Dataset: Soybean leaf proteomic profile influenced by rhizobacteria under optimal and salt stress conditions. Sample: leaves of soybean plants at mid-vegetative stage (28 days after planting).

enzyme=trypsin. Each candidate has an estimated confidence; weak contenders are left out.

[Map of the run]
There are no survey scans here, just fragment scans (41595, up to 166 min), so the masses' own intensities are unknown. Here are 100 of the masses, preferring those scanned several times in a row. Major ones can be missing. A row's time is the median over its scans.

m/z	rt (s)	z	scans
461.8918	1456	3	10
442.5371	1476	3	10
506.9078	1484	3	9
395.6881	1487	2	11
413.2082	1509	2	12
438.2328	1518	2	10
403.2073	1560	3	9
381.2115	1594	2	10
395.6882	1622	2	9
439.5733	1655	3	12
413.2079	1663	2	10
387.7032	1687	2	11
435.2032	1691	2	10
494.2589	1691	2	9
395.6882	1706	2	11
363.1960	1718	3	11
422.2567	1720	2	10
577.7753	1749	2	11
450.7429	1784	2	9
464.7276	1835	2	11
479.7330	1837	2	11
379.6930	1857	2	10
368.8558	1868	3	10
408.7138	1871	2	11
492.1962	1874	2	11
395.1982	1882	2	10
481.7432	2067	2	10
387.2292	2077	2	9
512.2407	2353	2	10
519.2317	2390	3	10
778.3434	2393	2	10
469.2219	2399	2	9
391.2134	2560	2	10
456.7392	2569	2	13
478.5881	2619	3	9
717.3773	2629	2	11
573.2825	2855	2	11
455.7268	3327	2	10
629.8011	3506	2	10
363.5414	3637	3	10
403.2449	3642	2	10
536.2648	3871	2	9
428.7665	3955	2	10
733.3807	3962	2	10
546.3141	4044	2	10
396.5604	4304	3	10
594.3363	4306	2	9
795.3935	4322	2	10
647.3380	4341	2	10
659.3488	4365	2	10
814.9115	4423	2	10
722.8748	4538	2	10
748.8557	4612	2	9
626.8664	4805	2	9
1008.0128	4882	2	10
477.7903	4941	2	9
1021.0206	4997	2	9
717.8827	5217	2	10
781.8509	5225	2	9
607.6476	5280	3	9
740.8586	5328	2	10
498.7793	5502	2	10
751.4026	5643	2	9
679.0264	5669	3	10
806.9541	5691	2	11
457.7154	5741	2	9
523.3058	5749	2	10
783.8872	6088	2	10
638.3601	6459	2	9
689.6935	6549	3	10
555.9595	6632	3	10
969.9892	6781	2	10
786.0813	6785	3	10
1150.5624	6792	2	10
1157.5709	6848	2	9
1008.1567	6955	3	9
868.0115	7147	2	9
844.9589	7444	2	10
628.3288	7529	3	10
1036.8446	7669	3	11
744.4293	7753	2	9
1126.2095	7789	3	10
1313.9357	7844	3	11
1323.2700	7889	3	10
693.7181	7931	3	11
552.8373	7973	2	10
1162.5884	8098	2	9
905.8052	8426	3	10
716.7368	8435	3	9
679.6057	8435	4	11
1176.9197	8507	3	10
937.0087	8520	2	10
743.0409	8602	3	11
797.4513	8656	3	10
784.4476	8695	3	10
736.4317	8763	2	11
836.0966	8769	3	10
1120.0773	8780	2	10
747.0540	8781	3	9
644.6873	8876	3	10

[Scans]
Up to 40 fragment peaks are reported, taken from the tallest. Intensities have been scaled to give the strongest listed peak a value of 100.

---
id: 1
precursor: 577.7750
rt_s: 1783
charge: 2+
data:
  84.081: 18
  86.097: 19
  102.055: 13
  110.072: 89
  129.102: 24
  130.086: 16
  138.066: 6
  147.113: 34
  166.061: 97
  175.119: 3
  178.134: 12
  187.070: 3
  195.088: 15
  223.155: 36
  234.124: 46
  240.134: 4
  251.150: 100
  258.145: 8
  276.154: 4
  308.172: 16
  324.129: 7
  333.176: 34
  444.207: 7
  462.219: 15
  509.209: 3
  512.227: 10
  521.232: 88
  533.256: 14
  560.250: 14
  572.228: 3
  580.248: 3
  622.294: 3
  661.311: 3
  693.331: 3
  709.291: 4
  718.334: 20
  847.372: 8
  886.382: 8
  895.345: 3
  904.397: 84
Candidate: IHGEGGAAEGEK
Confidence: secure
Alternative assignments: none in contention
From: Uncharacterized protein (LOC100137078, C6T1W3)
Fragment matches: imm K-NH3 (84.081); imm L/I (86.097); imm E (102.055); imm H (110.072); y1-H2O (129.102); y1-NH3 (130.086); y1 (147.113); internal-GE (187.070); internal-HG (195.088); a2 (223.155); b2 (251.150); y2-H2O (258.145); y2 (276.154); b3 (308.172); internal-HGE (324.129); y3 (333.176); y4-H2O (444.207); y4 (462.219); y11-H2O(2+) (512.227); y11(2+) (521.232); y5 (533.256); b7 (622.294); y7 (661.311); b8 (693.331); y8 (718.334); y9 (847.372); y10-H2O (886.382); y10 (904.397)

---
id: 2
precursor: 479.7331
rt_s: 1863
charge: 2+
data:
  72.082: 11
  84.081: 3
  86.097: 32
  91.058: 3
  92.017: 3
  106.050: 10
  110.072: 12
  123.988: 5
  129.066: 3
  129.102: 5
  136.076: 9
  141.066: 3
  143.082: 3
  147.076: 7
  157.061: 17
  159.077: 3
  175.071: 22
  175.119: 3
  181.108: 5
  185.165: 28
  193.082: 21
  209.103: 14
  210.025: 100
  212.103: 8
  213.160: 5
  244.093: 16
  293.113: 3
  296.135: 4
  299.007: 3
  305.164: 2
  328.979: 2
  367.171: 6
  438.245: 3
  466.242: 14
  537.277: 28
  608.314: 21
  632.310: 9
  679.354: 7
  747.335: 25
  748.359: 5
Candidate: HASAVAAASSS
Confidence: secure
Alternative assignments: none in contention
From: Thioredoxin domain-containing protein (LOC100499871, I1MXZ6)
Fragment matches: imm V (72.082); y1 (106.050); imm H (110.072); y2-H2O (175.071); a2 (181.108); y2 (193.082); b2 (209.103); b3 (296.135); b4 (367.171); a5 (438.245); b5 (466.242); b6 (537.277); b7 (608.314); b8 (679.354)

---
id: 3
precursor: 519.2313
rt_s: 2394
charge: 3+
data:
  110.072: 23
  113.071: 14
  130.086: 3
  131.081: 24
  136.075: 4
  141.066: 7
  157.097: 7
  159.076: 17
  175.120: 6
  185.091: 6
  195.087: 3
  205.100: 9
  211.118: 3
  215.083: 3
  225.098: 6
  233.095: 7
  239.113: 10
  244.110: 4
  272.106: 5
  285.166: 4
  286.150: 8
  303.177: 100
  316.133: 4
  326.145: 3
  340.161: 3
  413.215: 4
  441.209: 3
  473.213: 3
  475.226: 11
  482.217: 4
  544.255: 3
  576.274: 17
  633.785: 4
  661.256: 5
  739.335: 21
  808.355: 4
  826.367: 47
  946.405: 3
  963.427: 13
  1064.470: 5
Candidate: GTMTTTHSYTGDQR
Confidence: secure
Alternative assignments: none in contention
From: Glyceraldehyde-3-phosphate dehydrogenase (LOC732655, I1N843)
Fragment matches: imm H (110.072); a2 (131.081); imm Y (136.075); b2-H2O (141.066); b2 (159.076); y1 (175.120); internal-TM-CO (205.100); internal-TH-CO (211.118); internal-TM-H2O (215.083); internal-HS (225.098); internal-TM (233.095); internal-TH (239.113); b3-H2O (272.106); y2-H2O (285.166); y2-NH3 (286.150); y2 (303.177); internal-THS (326.145); internal-TTH (340.161); internal-TTTH (441.209); y8-H2O(2+) (473.213); y4 (475.226); y8(2+) (482.217); y5 (576.274); y11(2+) (633.785); y6 (739.335); y7-H2O (808.355); y7 (826.367); y8-NH3 (946.405); y8 (963.427); y9 (1064.470)

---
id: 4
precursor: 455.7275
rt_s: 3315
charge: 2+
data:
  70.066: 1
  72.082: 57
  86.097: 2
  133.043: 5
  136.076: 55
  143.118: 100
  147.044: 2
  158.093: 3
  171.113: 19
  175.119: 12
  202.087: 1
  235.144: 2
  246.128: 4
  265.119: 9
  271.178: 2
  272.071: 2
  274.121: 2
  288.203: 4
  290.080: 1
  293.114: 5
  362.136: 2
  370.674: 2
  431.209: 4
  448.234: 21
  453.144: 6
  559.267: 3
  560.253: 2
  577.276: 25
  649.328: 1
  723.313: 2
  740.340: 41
Candidate: AVYEC(cam)LR
Confidence: secure
Alternative assignments: none in contention
From: Ribulose bisphosphate carboxylase large chain (rbcL, P27066)
Fragment matches: imm V (72.082); imm L/I (86.097); imm C(cam) (133.043); imm Y (136.076); a2 (143.118); y1-NH3 (158.093); b2 (171.113); y1 (175.119); internal-C(cam)L-CO (246.128); internal-YE-CO (265.119); y2-NH3 (271.178); internal-EC(cam)-H2O (272.071); internal-C(cam)L (274.121); y2 (288.203); internal-EC(cam) (290.080); internal-YE (293.114); y5(2+) (370.674); y3-NH3 (431.209); y3 (448.234); internal-YEC(cam) (453.144); y4-H2O (559.267); y4-NH3 (560.253); y4 (577.276); y5-NH3 (723.313); y5 (740.340)

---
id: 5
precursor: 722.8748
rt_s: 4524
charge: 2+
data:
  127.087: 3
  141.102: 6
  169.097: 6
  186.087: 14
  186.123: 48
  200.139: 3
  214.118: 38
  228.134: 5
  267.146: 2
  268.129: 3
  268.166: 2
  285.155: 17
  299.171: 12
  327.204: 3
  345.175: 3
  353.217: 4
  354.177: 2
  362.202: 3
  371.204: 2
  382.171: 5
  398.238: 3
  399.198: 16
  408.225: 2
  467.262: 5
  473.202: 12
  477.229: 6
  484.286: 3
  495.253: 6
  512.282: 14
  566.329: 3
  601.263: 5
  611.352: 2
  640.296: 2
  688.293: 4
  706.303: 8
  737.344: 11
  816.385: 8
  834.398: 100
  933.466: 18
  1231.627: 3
Candidate: NVANIVPPYDQSK
Confidence: secure
Alternative assignments: none in contention
From: Carbonic anhydrase (LOC100781868, I1N5Q1)
Fragment matches: internal-AN (186.087); a2 (186.123); internal-NI-CO (200.139); b2 (214.118); internal-NI (228.134); b3-H2O (267.146); b3-NH3 (268.129); b3 (285.155); internal-ANI (299.171); internal-NIV (327.204); y3-NH3 (345.175); y3 (362.202); a4 (371.204); b4-NH3 (382.171); internal-VANI (398.238); b4 (399.198); internal-PPYD (473.202); y4 (477.229); a5 (484.286); b5-NH3 (495.253); b5 (512.282); internal-PPYDQ (601.263); b6 (611.352); y5 (640.296); internal-PPYDQS (688.293); y6 (737.344); y7-H2O (816.385); y7 (834.398); y8 (933.466); y11 (1231.627)

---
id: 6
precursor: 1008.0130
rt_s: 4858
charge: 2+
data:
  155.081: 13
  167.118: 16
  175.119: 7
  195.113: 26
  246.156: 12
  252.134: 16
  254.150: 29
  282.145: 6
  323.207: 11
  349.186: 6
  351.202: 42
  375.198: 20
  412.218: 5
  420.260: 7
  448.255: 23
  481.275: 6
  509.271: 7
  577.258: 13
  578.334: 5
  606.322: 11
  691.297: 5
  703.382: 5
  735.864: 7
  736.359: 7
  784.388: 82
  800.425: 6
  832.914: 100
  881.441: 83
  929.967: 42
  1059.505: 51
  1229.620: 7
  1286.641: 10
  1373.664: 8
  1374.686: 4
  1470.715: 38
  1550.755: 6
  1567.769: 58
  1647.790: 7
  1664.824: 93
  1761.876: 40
Candidate: VGPPPPPSGGLPGTLNSDEAR
Confidence: secure
Alternative assignments: none in contention
From: 16 kDa subunit of oxygen evolving system of photosystem II (C6SXP3)
Fragment matches: internal-GP (155.081); internal-PP-CO (167.118); y1 (175.119); internal-PP (195.113); y2 (246.156); internal-GPP (252.134); b3 (254.150); internal-PPS (282.145); a4 (323.207); internal-GPPP (349.186); b4 (351.202); y3 (375.198); internal-PSGGL (412.218); a5 (420.260); b5 (448.255); internal-PPSGGL (509.271); y5 (577.258); y6 (691.297); y15(2+) (735.864); y16(2+) (784.388); y17(2+) (832.914); y18(2+) (881.441); y19(2+) (929.967); y10 (1059.505); y12 (1229.620); y13 (1286.641); y14 (1373.664); y15 (1470.715); y16-NH3 (1550.755); y16 (1567.769); y17-NH3 (1647.790); y17 (1664.824); y18 (1761.876)

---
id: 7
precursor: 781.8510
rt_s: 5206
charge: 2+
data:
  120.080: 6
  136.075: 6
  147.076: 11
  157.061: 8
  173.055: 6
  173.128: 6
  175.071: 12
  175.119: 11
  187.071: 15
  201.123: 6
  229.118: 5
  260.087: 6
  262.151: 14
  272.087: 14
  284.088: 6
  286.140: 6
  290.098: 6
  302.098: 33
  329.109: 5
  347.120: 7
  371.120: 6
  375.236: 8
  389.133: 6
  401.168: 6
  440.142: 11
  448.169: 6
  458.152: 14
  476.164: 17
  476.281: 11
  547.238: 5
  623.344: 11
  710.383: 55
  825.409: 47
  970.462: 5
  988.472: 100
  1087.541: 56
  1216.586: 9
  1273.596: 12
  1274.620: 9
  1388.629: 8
Candidate: SSDGEVYDSFTISR
Confidence: secure
Alternative assignments: none in contention
From: Purple acid phosphatase (GLYMA_06G170300, I1KC33)
Fragment matches: imm F (120.080); imm Y (136.075); a2 (147.076); b2-H2O (157.061); internal-DG (173.055); internal-IS-CO (173.128); b2 (175.071); y1 (175.119); internal-GE (187.071); internal-IS (201.123); internal-EV (229.118); internal-SDG (260.087); y2 (262.151); b3-H2O (272.087); internal-DGE-H2O (284.088); internal-GEV (286.140); b3 (290.098); internal-DGE (302.098); b4-H2O (329.109); b4 (347.120); y3 (375.236); internal-SDGE (389.133); internal-DGEV (401.168); a5 (448.169); b5-H2O (458.152); b5 (476.164); y4 (476.281); y5 (623.344); y6 (710.383); y7 (825.409); y8-H2O (970.462); y8 (988.472); y9 (1087.541); y10 (1216.586); y11 (1273.596); y12 (1388.629)

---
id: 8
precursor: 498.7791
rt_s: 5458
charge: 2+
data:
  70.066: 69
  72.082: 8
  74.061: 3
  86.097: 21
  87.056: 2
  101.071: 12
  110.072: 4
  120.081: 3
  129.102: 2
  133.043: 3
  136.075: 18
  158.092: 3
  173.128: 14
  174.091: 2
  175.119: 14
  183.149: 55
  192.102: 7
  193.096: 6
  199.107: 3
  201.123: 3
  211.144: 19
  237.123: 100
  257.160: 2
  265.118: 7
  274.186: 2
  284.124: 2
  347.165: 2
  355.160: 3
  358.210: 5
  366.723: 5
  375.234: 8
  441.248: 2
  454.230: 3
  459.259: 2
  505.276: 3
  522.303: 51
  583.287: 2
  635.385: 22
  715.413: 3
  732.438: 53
Candidate: TYPIFTVR
Confidence: secure
Alternative assignments: none in contention
From: Cytochrome b559 subunit beta (psbF, Q2PMR8)
Fragment matches: imm P (70.066); imm V (72.082); a1 (74.061); imm L/I (86.097); imm F (120.081); imm Y (136.075); y1-NH3 (158.092); internal-TV-CO (173.128); y1 (175.119); internal-PI-CO (183.149); internal-TV (201.123); internal-PI (211.144); a2 (237.123); y2-NH3 (257.160); b2 (265.118); y2 (274.186); y3-NH3 (358.210); y6(2+) (366.723); y3 (375.234); internal-PIFT (459.259); y4-NH3 (505.276); y4 (522.303); y5 (635.385); y6-NH3 (715.413); y6 (732.438)

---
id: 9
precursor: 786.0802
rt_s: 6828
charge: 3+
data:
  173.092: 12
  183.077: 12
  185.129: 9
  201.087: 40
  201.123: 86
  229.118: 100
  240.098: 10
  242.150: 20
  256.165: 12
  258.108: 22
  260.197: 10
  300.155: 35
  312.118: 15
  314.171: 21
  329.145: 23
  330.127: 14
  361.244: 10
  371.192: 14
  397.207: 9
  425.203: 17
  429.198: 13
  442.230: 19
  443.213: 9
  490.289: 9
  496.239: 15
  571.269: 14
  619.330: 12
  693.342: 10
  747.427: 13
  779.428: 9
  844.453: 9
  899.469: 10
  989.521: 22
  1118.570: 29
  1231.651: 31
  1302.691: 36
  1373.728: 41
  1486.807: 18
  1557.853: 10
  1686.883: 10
Candidate: VEAELQEALAALENQKEETIK
Confidence: secure
Alternative assignments: none in contention
From: a variant or close relative of ATP synthase subunit b', chloroplastic (LOC100527009, C6T308)
Fragment matches: internal-EA-CO (173.092); internal-EA-H2O (183.077); internal-AL (185.129); internal-EA (201.087); a2 (201.123); b2 (229.118); internal-QE-H2O (240.098); internal-LQ (242.150); internal-ALA (256.165); internal-QE (258.108); y2 (260.197); b3 (300.155); internal-EAE-H2O (312.118); internal-AEL (314.171); internal-QEA (329.145); internal-EAE (330.127); y3 (361.244); internal-ELQ (371.192); b4 (429.198); internal-AELQ (442.230); internal-EAEL (443.213); y4 (490.289); y5 (619.330); y6 (747.427); y14(2+) (779.428); y16-NH3(2+) (899.469); y8 (989.521); y9 (1118.570); y10 (1231.651); y11 (1302.691); y12 (1373.728); y13 (1486.807); y14 (1557.853); y15 (1686.883)

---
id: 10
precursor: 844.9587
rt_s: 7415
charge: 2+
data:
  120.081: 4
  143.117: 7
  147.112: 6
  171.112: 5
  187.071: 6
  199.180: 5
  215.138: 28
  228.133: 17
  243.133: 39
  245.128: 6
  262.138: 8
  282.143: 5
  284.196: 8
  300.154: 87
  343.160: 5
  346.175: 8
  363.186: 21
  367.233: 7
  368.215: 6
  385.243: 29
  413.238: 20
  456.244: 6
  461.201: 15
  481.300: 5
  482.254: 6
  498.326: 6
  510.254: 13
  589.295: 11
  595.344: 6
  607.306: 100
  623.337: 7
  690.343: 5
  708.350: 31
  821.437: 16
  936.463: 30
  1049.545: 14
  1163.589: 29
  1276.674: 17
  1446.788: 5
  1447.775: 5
Candidate: LEGLLNLDITPFTDK
Confidence: secure
Alternative assignments: none in contention
From: Glutamine synthetase (LOC100780873, I1MFC4)
Fragment matches: imm F (120.081); internal-GL-CO (143.117); y1 (147.112); internal-GL (171.112); internal-EG (187.071); a2 (215.138); internal-LN (228.133); b2 (243.133); internal-PF (245.128); y2 (262.138); b3-H2O (282.143); internal-GLL (284.196); b3 (300.154); internal-NLD (343.160); internal-TPF (346.175); y3 (363.186); a4 (385.243); b4 (413.238); internal-LNLD (456.244); internal-PFTD (461.201); y4 (510.254); y5-H2O (589.295); y5 (607.306); b6-NH3 (623.337); y6-H2O (690.343); y6 (708.350); y7 (821.437); y8 (936.463); y9 (1049.545); y10 (1163.589); y11 (1276.674); y13 (1446.788)

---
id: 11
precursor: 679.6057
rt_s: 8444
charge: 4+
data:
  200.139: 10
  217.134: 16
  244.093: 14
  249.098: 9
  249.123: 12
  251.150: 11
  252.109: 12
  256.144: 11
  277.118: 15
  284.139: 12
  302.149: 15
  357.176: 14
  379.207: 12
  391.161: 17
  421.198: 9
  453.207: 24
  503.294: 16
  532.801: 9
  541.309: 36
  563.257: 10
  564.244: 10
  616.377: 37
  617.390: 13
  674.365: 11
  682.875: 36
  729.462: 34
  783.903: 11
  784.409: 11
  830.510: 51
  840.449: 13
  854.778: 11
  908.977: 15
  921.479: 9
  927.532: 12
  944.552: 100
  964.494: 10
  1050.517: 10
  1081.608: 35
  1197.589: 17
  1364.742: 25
Candidate: GPFENLLQHLSDPWHNTIINTIR
Confidence: secure
Alternative assignments: none in contention
From: Chlorophyll a-b binding protein, chloroplastic (GLYMA_06G194900, A0A0R0JQ91)
Fragment matches: internal-EN (244.093); internal-FE-CO (249.123); internal-HL (251.150); internal-HN (252.109); internal-FE (277.118); b3-H2O (284.139); b3 (302.149); internal-ENL (357.176); internal-LQH (379.207); internal-FEN (391.161); internal-PWH (421.198); internal-HLSD (453.207); y4 (503.294); y9-NH3(2+) (532.801); y9(2+) (541.309); y5 (616.377); y11-NH3(2+) (674.365); y11(2+) (682.875); y6 (729.462); y13(2+) (783.903); y13(2+) 13C (784.409); y7 (830.510); y14(2+) (840.449); y15(2+) (908.977); y8-NH3 (927.532); y8 (944.552); y16-NH3(2+) (964.494); b18(2+) (1050.517); y9 (1081.608); y11 (1364.742)

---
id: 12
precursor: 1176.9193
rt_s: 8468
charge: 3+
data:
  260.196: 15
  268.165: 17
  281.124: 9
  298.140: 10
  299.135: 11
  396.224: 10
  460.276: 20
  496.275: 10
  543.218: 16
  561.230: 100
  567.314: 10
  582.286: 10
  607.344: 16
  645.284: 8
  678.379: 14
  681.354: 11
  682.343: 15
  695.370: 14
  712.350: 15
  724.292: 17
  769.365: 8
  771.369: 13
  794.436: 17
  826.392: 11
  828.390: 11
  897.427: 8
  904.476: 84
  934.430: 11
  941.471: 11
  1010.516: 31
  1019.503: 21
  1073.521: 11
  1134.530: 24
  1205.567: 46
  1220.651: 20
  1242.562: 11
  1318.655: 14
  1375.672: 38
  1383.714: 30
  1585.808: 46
Candidate: IAGGPLGEVTDPIYPGGSFDPLGLADDPEAFAELK
Confidence: secure
Alternative assignments: none in contention
From: Chlorophyll a-b binding protein 3, chloroplastic (CAB3, P09756)
Fragment matches: y2 (260.196); internal-GPL (268.165); internal-PEA (298.140); internal-PGGS (299.135); b5 (396.224); y4 (460.276); internal-PLGEV (496.275); internal-PGGSFD (561.230); internal-PLGLAD (567.314); y5 (607.344); internal-PEAFAE (645.284); y6 (678.379); b8 (695.370); b9 (794.436); y8 (904.476); b11 (1010.516); y9 (1019.503); y21(2+) (1073.521); y10 (1134.530); y11 (1205.567); b13 (1220.651); y12 (1318.655); y13 (1375.672); b14 (1383.714); y15 (1585.808)

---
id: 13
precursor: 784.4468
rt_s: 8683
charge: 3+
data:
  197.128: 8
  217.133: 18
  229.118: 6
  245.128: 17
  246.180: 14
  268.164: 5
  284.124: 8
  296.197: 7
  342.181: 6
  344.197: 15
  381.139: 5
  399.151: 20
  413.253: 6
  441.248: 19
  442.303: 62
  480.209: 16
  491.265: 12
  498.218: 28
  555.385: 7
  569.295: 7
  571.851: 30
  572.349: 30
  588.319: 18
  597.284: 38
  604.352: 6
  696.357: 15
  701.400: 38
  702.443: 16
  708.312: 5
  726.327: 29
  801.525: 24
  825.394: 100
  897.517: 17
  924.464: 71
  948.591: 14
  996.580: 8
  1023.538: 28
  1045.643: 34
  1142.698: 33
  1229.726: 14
Candidate: VPGEDVVEVVVSPPFVFLPVVK
Confidence: secure
Alternative assignments: none in contention
From: a variant or close relative of Triosephosphate isomerase (Q38IW8)
Fragment matches: b2 (197.128); internal-PF-CO (217.133); internal-VE (229.118); internal-PF (245.128); y2 (246.180); internal-PGE (284.124); internal-PVV (296.197); internal-PPF (342.181); internal-PFV (344.197); internal-PGED (399.151); internal-PPFV (441.248); y4 (442.303); b5-H2O (480.209); internal-PFVF (491.265); b5 (498.218); y5 (555.385); a6 (569.295); y10(2+) (571.851); y10(2+) 13C (572.349); internal-PPFVF (588.319); b6 (597.284); internal-PFVFL (604.352); b7 (696.357); internal-PPFVFL (701.400); y6 (702.443); y7 (801.525); b8 (825.394); b9 (924.464); y8 (948.591); b10 (1023.538); y9 (1045.643); y10 (1142.698); y11 (1229.726)

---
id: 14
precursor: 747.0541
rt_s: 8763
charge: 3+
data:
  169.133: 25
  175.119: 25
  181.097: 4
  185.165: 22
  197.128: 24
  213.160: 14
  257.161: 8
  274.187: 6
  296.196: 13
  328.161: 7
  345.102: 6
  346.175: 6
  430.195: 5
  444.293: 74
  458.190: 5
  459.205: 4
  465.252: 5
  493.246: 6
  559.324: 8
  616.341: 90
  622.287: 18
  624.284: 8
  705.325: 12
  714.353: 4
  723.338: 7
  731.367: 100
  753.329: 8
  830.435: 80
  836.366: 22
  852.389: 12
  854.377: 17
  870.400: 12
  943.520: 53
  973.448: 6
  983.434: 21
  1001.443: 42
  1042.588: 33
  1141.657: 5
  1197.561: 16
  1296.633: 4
Candidate: MPTFFETFPVVLVDGDGIVR
Confidence: secure
Alternative assignments: none in contention
From: Photosystem II CP47 reaction center protein (psbB, Q2PMQ9)
Fragment matches: internal-PV-CO (169.133); y1 (175.119); internal-VL-CO (185.165); internal-PV (197.128); internal-VL (213.160); y2-NH3 (257.161); y2 (274.187); internal-PVV (296.196); internal-DGDG (345.102); internal-PTF (346.175); y4 (444.293); b4-H2O (459.205); internal-PTFF (493.246); y5 (559.324); y6 (616.341); internal-PTFFE (622.287); b5 (624.284); internal-PTFFET (723.338); y7 (731.367); b6 (753.329); y8 (830.435); b7-H2O (836.366); b7 (854.377); y9 (943.520); a8 (973.448); b8-H2O (983.434); b8 (1001.443); y10 (1042.588); y11 (1141.657); b10 (1197.561); b11 (1296.633)

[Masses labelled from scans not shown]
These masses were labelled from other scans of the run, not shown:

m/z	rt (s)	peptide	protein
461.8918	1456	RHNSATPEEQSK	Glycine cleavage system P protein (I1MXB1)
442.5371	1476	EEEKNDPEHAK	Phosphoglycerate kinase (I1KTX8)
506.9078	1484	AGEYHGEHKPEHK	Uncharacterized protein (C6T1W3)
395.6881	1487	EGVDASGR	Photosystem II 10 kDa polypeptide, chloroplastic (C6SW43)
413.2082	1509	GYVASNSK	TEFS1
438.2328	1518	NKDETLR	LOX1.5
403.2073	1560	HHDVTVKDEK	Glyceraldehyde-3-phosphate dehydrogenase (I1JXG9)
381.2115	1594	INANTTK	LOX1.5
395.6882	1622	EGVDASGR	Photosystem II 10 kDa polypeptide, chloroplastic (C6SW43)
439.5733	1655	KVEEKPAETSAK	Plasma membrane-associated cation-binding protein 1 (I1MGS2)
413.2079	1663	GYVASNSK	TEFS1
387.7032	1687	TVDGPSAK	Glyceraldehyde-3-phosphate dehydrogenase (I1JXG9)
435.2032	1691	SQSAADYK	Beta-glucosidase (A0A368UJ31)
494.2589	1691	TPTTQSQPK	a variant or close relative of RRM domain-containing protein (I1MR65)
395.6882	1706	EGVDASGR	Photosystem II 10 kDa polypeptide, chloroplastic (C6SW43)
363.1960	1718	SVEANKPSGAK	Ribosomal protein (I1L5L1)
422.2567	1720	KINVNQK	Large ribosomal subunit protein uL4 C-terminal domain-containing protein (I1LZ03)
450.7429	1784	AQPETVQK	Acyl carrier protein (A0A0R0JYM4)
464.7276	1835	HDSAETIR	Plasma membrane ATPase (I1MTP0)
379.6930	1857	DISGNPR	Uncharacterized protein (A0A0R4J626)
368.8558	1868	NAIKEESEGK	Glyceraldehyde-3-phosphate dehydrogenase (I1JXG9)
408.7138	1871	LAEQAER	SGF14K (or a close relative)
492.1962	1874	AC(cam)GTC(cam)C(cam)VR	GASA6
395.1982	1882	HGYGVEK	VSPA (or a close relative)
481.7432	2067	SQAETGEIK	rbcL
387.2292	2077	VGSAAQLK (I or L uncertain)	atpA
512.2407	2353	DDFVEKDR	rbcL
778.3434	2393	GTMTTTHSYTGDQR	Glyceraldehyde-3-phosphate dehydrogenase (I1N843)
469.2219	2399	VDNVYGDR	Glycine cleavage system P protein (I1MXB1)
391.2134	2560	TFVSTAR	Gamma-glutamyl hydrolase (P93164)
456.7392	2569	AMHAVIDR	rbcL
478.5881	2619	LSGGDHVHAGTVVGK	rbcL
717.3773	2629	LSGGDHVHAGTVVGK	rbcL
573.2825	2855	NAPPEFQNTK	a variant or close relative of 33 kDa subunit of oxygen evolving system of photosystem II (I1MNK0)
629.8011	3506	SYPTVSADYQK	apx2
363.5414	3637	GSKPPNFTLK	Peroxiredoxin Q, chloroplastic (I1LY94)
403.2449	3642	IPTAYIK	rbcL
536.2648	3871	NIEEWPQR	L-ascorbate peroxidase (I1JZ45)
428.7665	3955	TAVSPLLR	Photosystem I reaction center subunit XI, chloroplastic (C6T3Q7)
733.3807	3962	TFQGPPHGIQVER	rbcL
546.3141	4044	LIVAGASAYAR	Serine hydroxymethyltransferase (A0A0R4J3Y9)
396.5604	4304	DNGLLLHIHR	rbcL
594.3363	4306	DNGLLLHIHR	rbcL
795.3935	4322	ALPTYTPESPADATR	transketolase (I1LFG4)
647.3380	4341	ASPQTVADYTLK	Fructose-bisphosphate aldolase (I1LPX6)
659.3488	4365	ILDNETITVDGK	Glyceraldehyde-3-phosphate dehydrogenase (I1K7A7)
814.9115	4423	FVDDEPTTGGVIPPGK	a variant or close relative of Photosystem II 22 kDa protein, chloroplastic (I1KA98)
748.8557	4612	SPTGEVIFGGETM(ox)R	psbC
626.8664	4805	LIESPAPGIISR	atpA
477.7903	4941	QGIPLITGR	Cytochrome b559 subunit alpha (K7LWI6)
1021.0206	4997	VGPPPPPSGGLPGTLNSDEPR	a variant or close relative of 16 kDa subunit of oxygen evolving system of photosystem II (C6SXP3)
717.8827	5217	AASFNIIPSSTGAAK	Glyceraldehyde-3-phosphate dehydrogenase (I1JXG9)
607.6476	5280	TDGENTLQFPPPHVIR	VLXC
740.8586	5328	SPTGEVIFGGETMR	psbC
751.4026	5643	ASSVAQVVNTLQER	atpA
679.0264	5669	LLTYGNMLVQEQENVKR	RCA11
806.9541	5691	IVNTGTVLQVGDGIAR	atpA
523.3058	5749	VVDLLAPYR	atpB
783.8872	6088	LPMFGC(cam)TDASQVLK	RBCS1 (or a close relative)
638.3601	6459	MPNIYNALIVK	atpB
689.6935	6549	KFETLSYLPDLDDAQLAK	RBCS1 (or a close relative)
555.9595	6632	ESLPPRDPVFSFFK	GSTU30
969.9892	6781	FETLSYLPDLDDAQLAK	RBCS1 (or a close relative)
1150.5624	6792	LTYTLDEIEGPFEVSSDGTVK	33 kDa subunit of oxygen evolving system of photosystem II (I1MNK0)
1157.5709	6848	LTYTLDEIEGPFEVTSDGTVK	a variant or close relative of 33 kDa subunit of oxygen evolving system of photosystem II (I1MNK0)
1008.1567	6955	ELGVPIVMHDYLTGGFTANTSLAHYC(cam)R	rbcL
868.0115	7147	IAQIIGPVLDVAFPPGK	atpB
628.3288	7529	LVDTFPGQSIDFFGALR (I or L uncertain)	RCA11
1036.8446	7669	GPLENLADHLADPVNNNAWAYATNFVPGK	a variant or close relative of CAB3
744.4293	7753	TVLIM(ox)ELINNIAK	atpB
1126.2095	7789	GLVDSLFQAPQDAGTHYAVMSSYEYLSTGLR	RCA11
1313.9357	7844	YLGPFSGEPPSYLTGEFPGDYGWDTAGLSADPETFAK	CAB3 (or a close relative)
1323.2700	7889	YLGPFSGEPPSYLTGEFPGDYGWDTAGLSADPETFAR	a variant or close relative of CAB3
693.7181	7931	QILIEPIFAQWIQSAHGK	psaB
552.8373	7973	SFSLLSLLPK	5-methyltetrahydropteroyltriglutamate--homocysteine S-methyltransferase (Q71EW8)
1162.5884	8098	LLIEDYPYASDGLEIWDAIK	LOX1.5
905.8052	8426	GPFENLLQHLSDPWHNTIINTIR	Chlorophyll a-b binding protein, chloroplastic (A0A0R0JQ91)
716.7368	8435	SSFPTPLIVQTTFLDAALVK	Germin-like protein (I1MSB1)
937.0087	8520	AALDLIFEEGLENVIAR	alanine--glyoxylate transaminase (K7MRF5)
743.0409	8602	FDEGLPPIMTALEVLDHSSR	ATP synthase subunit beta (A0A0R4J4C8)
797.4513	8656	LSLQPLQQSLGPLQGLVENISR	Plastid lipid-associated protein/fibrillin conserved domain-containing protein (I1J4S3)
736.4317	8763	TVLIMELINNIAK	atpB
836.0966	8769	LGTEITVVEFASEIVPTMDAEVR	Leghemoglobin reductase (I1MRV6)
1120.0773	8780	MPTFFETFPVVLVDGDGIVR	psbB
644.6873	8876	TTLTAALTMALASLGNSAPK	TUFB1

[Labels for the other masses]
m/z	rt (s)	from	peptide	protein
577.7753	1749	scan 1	IHGEGGAAEGEK	Uncharacterized protein (C6T1W3)
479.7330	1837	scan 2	HASAVAAASSS	Thioredoxin domain-containing protein (I1MXZ6)
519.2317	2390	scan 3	GTMTTTHSYTGDQR	Glyceraldehyde-3-phosphate dehydrogenase (I1N843)
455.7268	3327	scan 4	AVYEC(cam)LR	rbcL
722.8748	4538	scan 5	NVANIVPPYDQSK	Carbonic anhydrase (I1N5Q1)
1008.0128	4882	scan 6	VGPPPPPSGGLPGTLNSDEAR	16 kDa subunit of oxygen evolving system of photosystem II (C6SXP3)
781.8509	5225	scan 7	SSDGEVYDSFTISR	Purple acid phosphatase (I1KC33)
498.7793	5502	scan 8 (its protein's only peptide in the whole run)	TYPIFTVR	psbF (rests on one peptide)
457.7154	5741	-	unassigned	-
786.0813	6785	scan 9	VEAELQEALAALENQKEETIK	a variant or close relative of ATP synthase subunit b', chloroplastic (C6T308)
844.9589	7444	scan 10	LEGLLNLDITPFTDK	Glutamine synthetase (I1MFC4)
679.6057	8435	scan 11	GPFENLLQHLSDPWHNTIINTIR	Chlorophyll a-b binding protein, chloroplastic (A0A0R0JQ91)
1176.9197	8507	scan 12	IAGGPLGEVTDPIYPGGSFDPLGLADDPEAFAELK	CAB3
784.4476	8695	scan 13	VPGEDVVEVVVSPPFVFLPVVK	a variant or close relative of Triosephosphate isomerase (Q38IW8)
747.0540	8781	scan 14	MPTFFETFPVVLVDGDGIVR	psbB

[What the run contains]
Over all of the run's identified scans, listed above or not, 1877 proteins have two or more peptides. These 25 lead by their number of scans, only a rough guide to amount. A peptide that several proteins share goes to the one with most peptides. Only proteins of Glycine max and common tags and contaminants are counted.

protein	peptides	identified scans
Ribulose bisphosphate carboxylase large chain (rbcL, P27066)	30	2171
ATP synthase subunit beta, chloroplastic (atpB, Q2PMV0)	35	468
Linoleate 9S-lipoxygenase-4 (LOX1.5, P38417)	70	412
Ribulose bisphosphate carboxylase/oxygenase activase, chloroplastic (RCA11, D4N5G3)	45	367
Ribulose bisphosphate carboxylase small subunit, chloroplastic 1 (RBCS1, P00865)	10	328
Stem 28 kDa glycoprotein (VSPA, P15490)	18	298
Glyceraldehyde-3-phosphate dehydrogenase (LOC732655, I1N843)	26	274
Phosphoglycerate kinase (LOC100795933, I1KTX8)	36	265
ATP synthase subunit alpha, chloroplastic (atpA, Q2PMS8)	25	235
transketolase (LOC100781676, I1LFG4)	45	231
Lipoxygenase (VLXC, A0A0R0IYE6)	47	219
Glycine cleavage system P protein (LOC100777528, I1MXB1)	53	213
Glyceraldehyde-3-phosphate dehydrogenase (LOC100781161, I1JXG9)	31	208
(S)-2-hydroxy-acid oxidase (LOC100170730, I1MJ29)	31	202
33 kDa subunit of oxygen evolving system of photosystem II (LOC100792252, I1MNK0)	31	200
glutamate synthase (ferredoxin) (LOC548016, I1N8S9)	67	199
Chlorophyll a-b binding protein 3, chloroplastic (CAB3, P09756)	15	197
Glutamine synthetase (LOC100780873, I1MFC4)	22	190
Aminotransferase class I/classII large domain-containing protein (ALAAT2, I1J547)	37	176
Serine hydroxymethyltransferase (LOC100499634, A0A0R4J3Y9)	34	173
5-methyltetrahydropteroyltriglutamate--homocysteine S-methyltransferase (LOC547643, Q71EW8)	39	167
Uncharacterized protein (LOC100777767, A0A0R4J626)	48	165
Stromal 70 kDa heat shock-related protein, chloroplastic (LOC100800698, I1MJU7)	35	162
RuBisCO large subunit-binding protein subunit beta, chloroplastic (LOC100777674, A0A0R0IU60)	41	160
Inositol methyltransferase (LOC100812768, G9I8U0)	24	158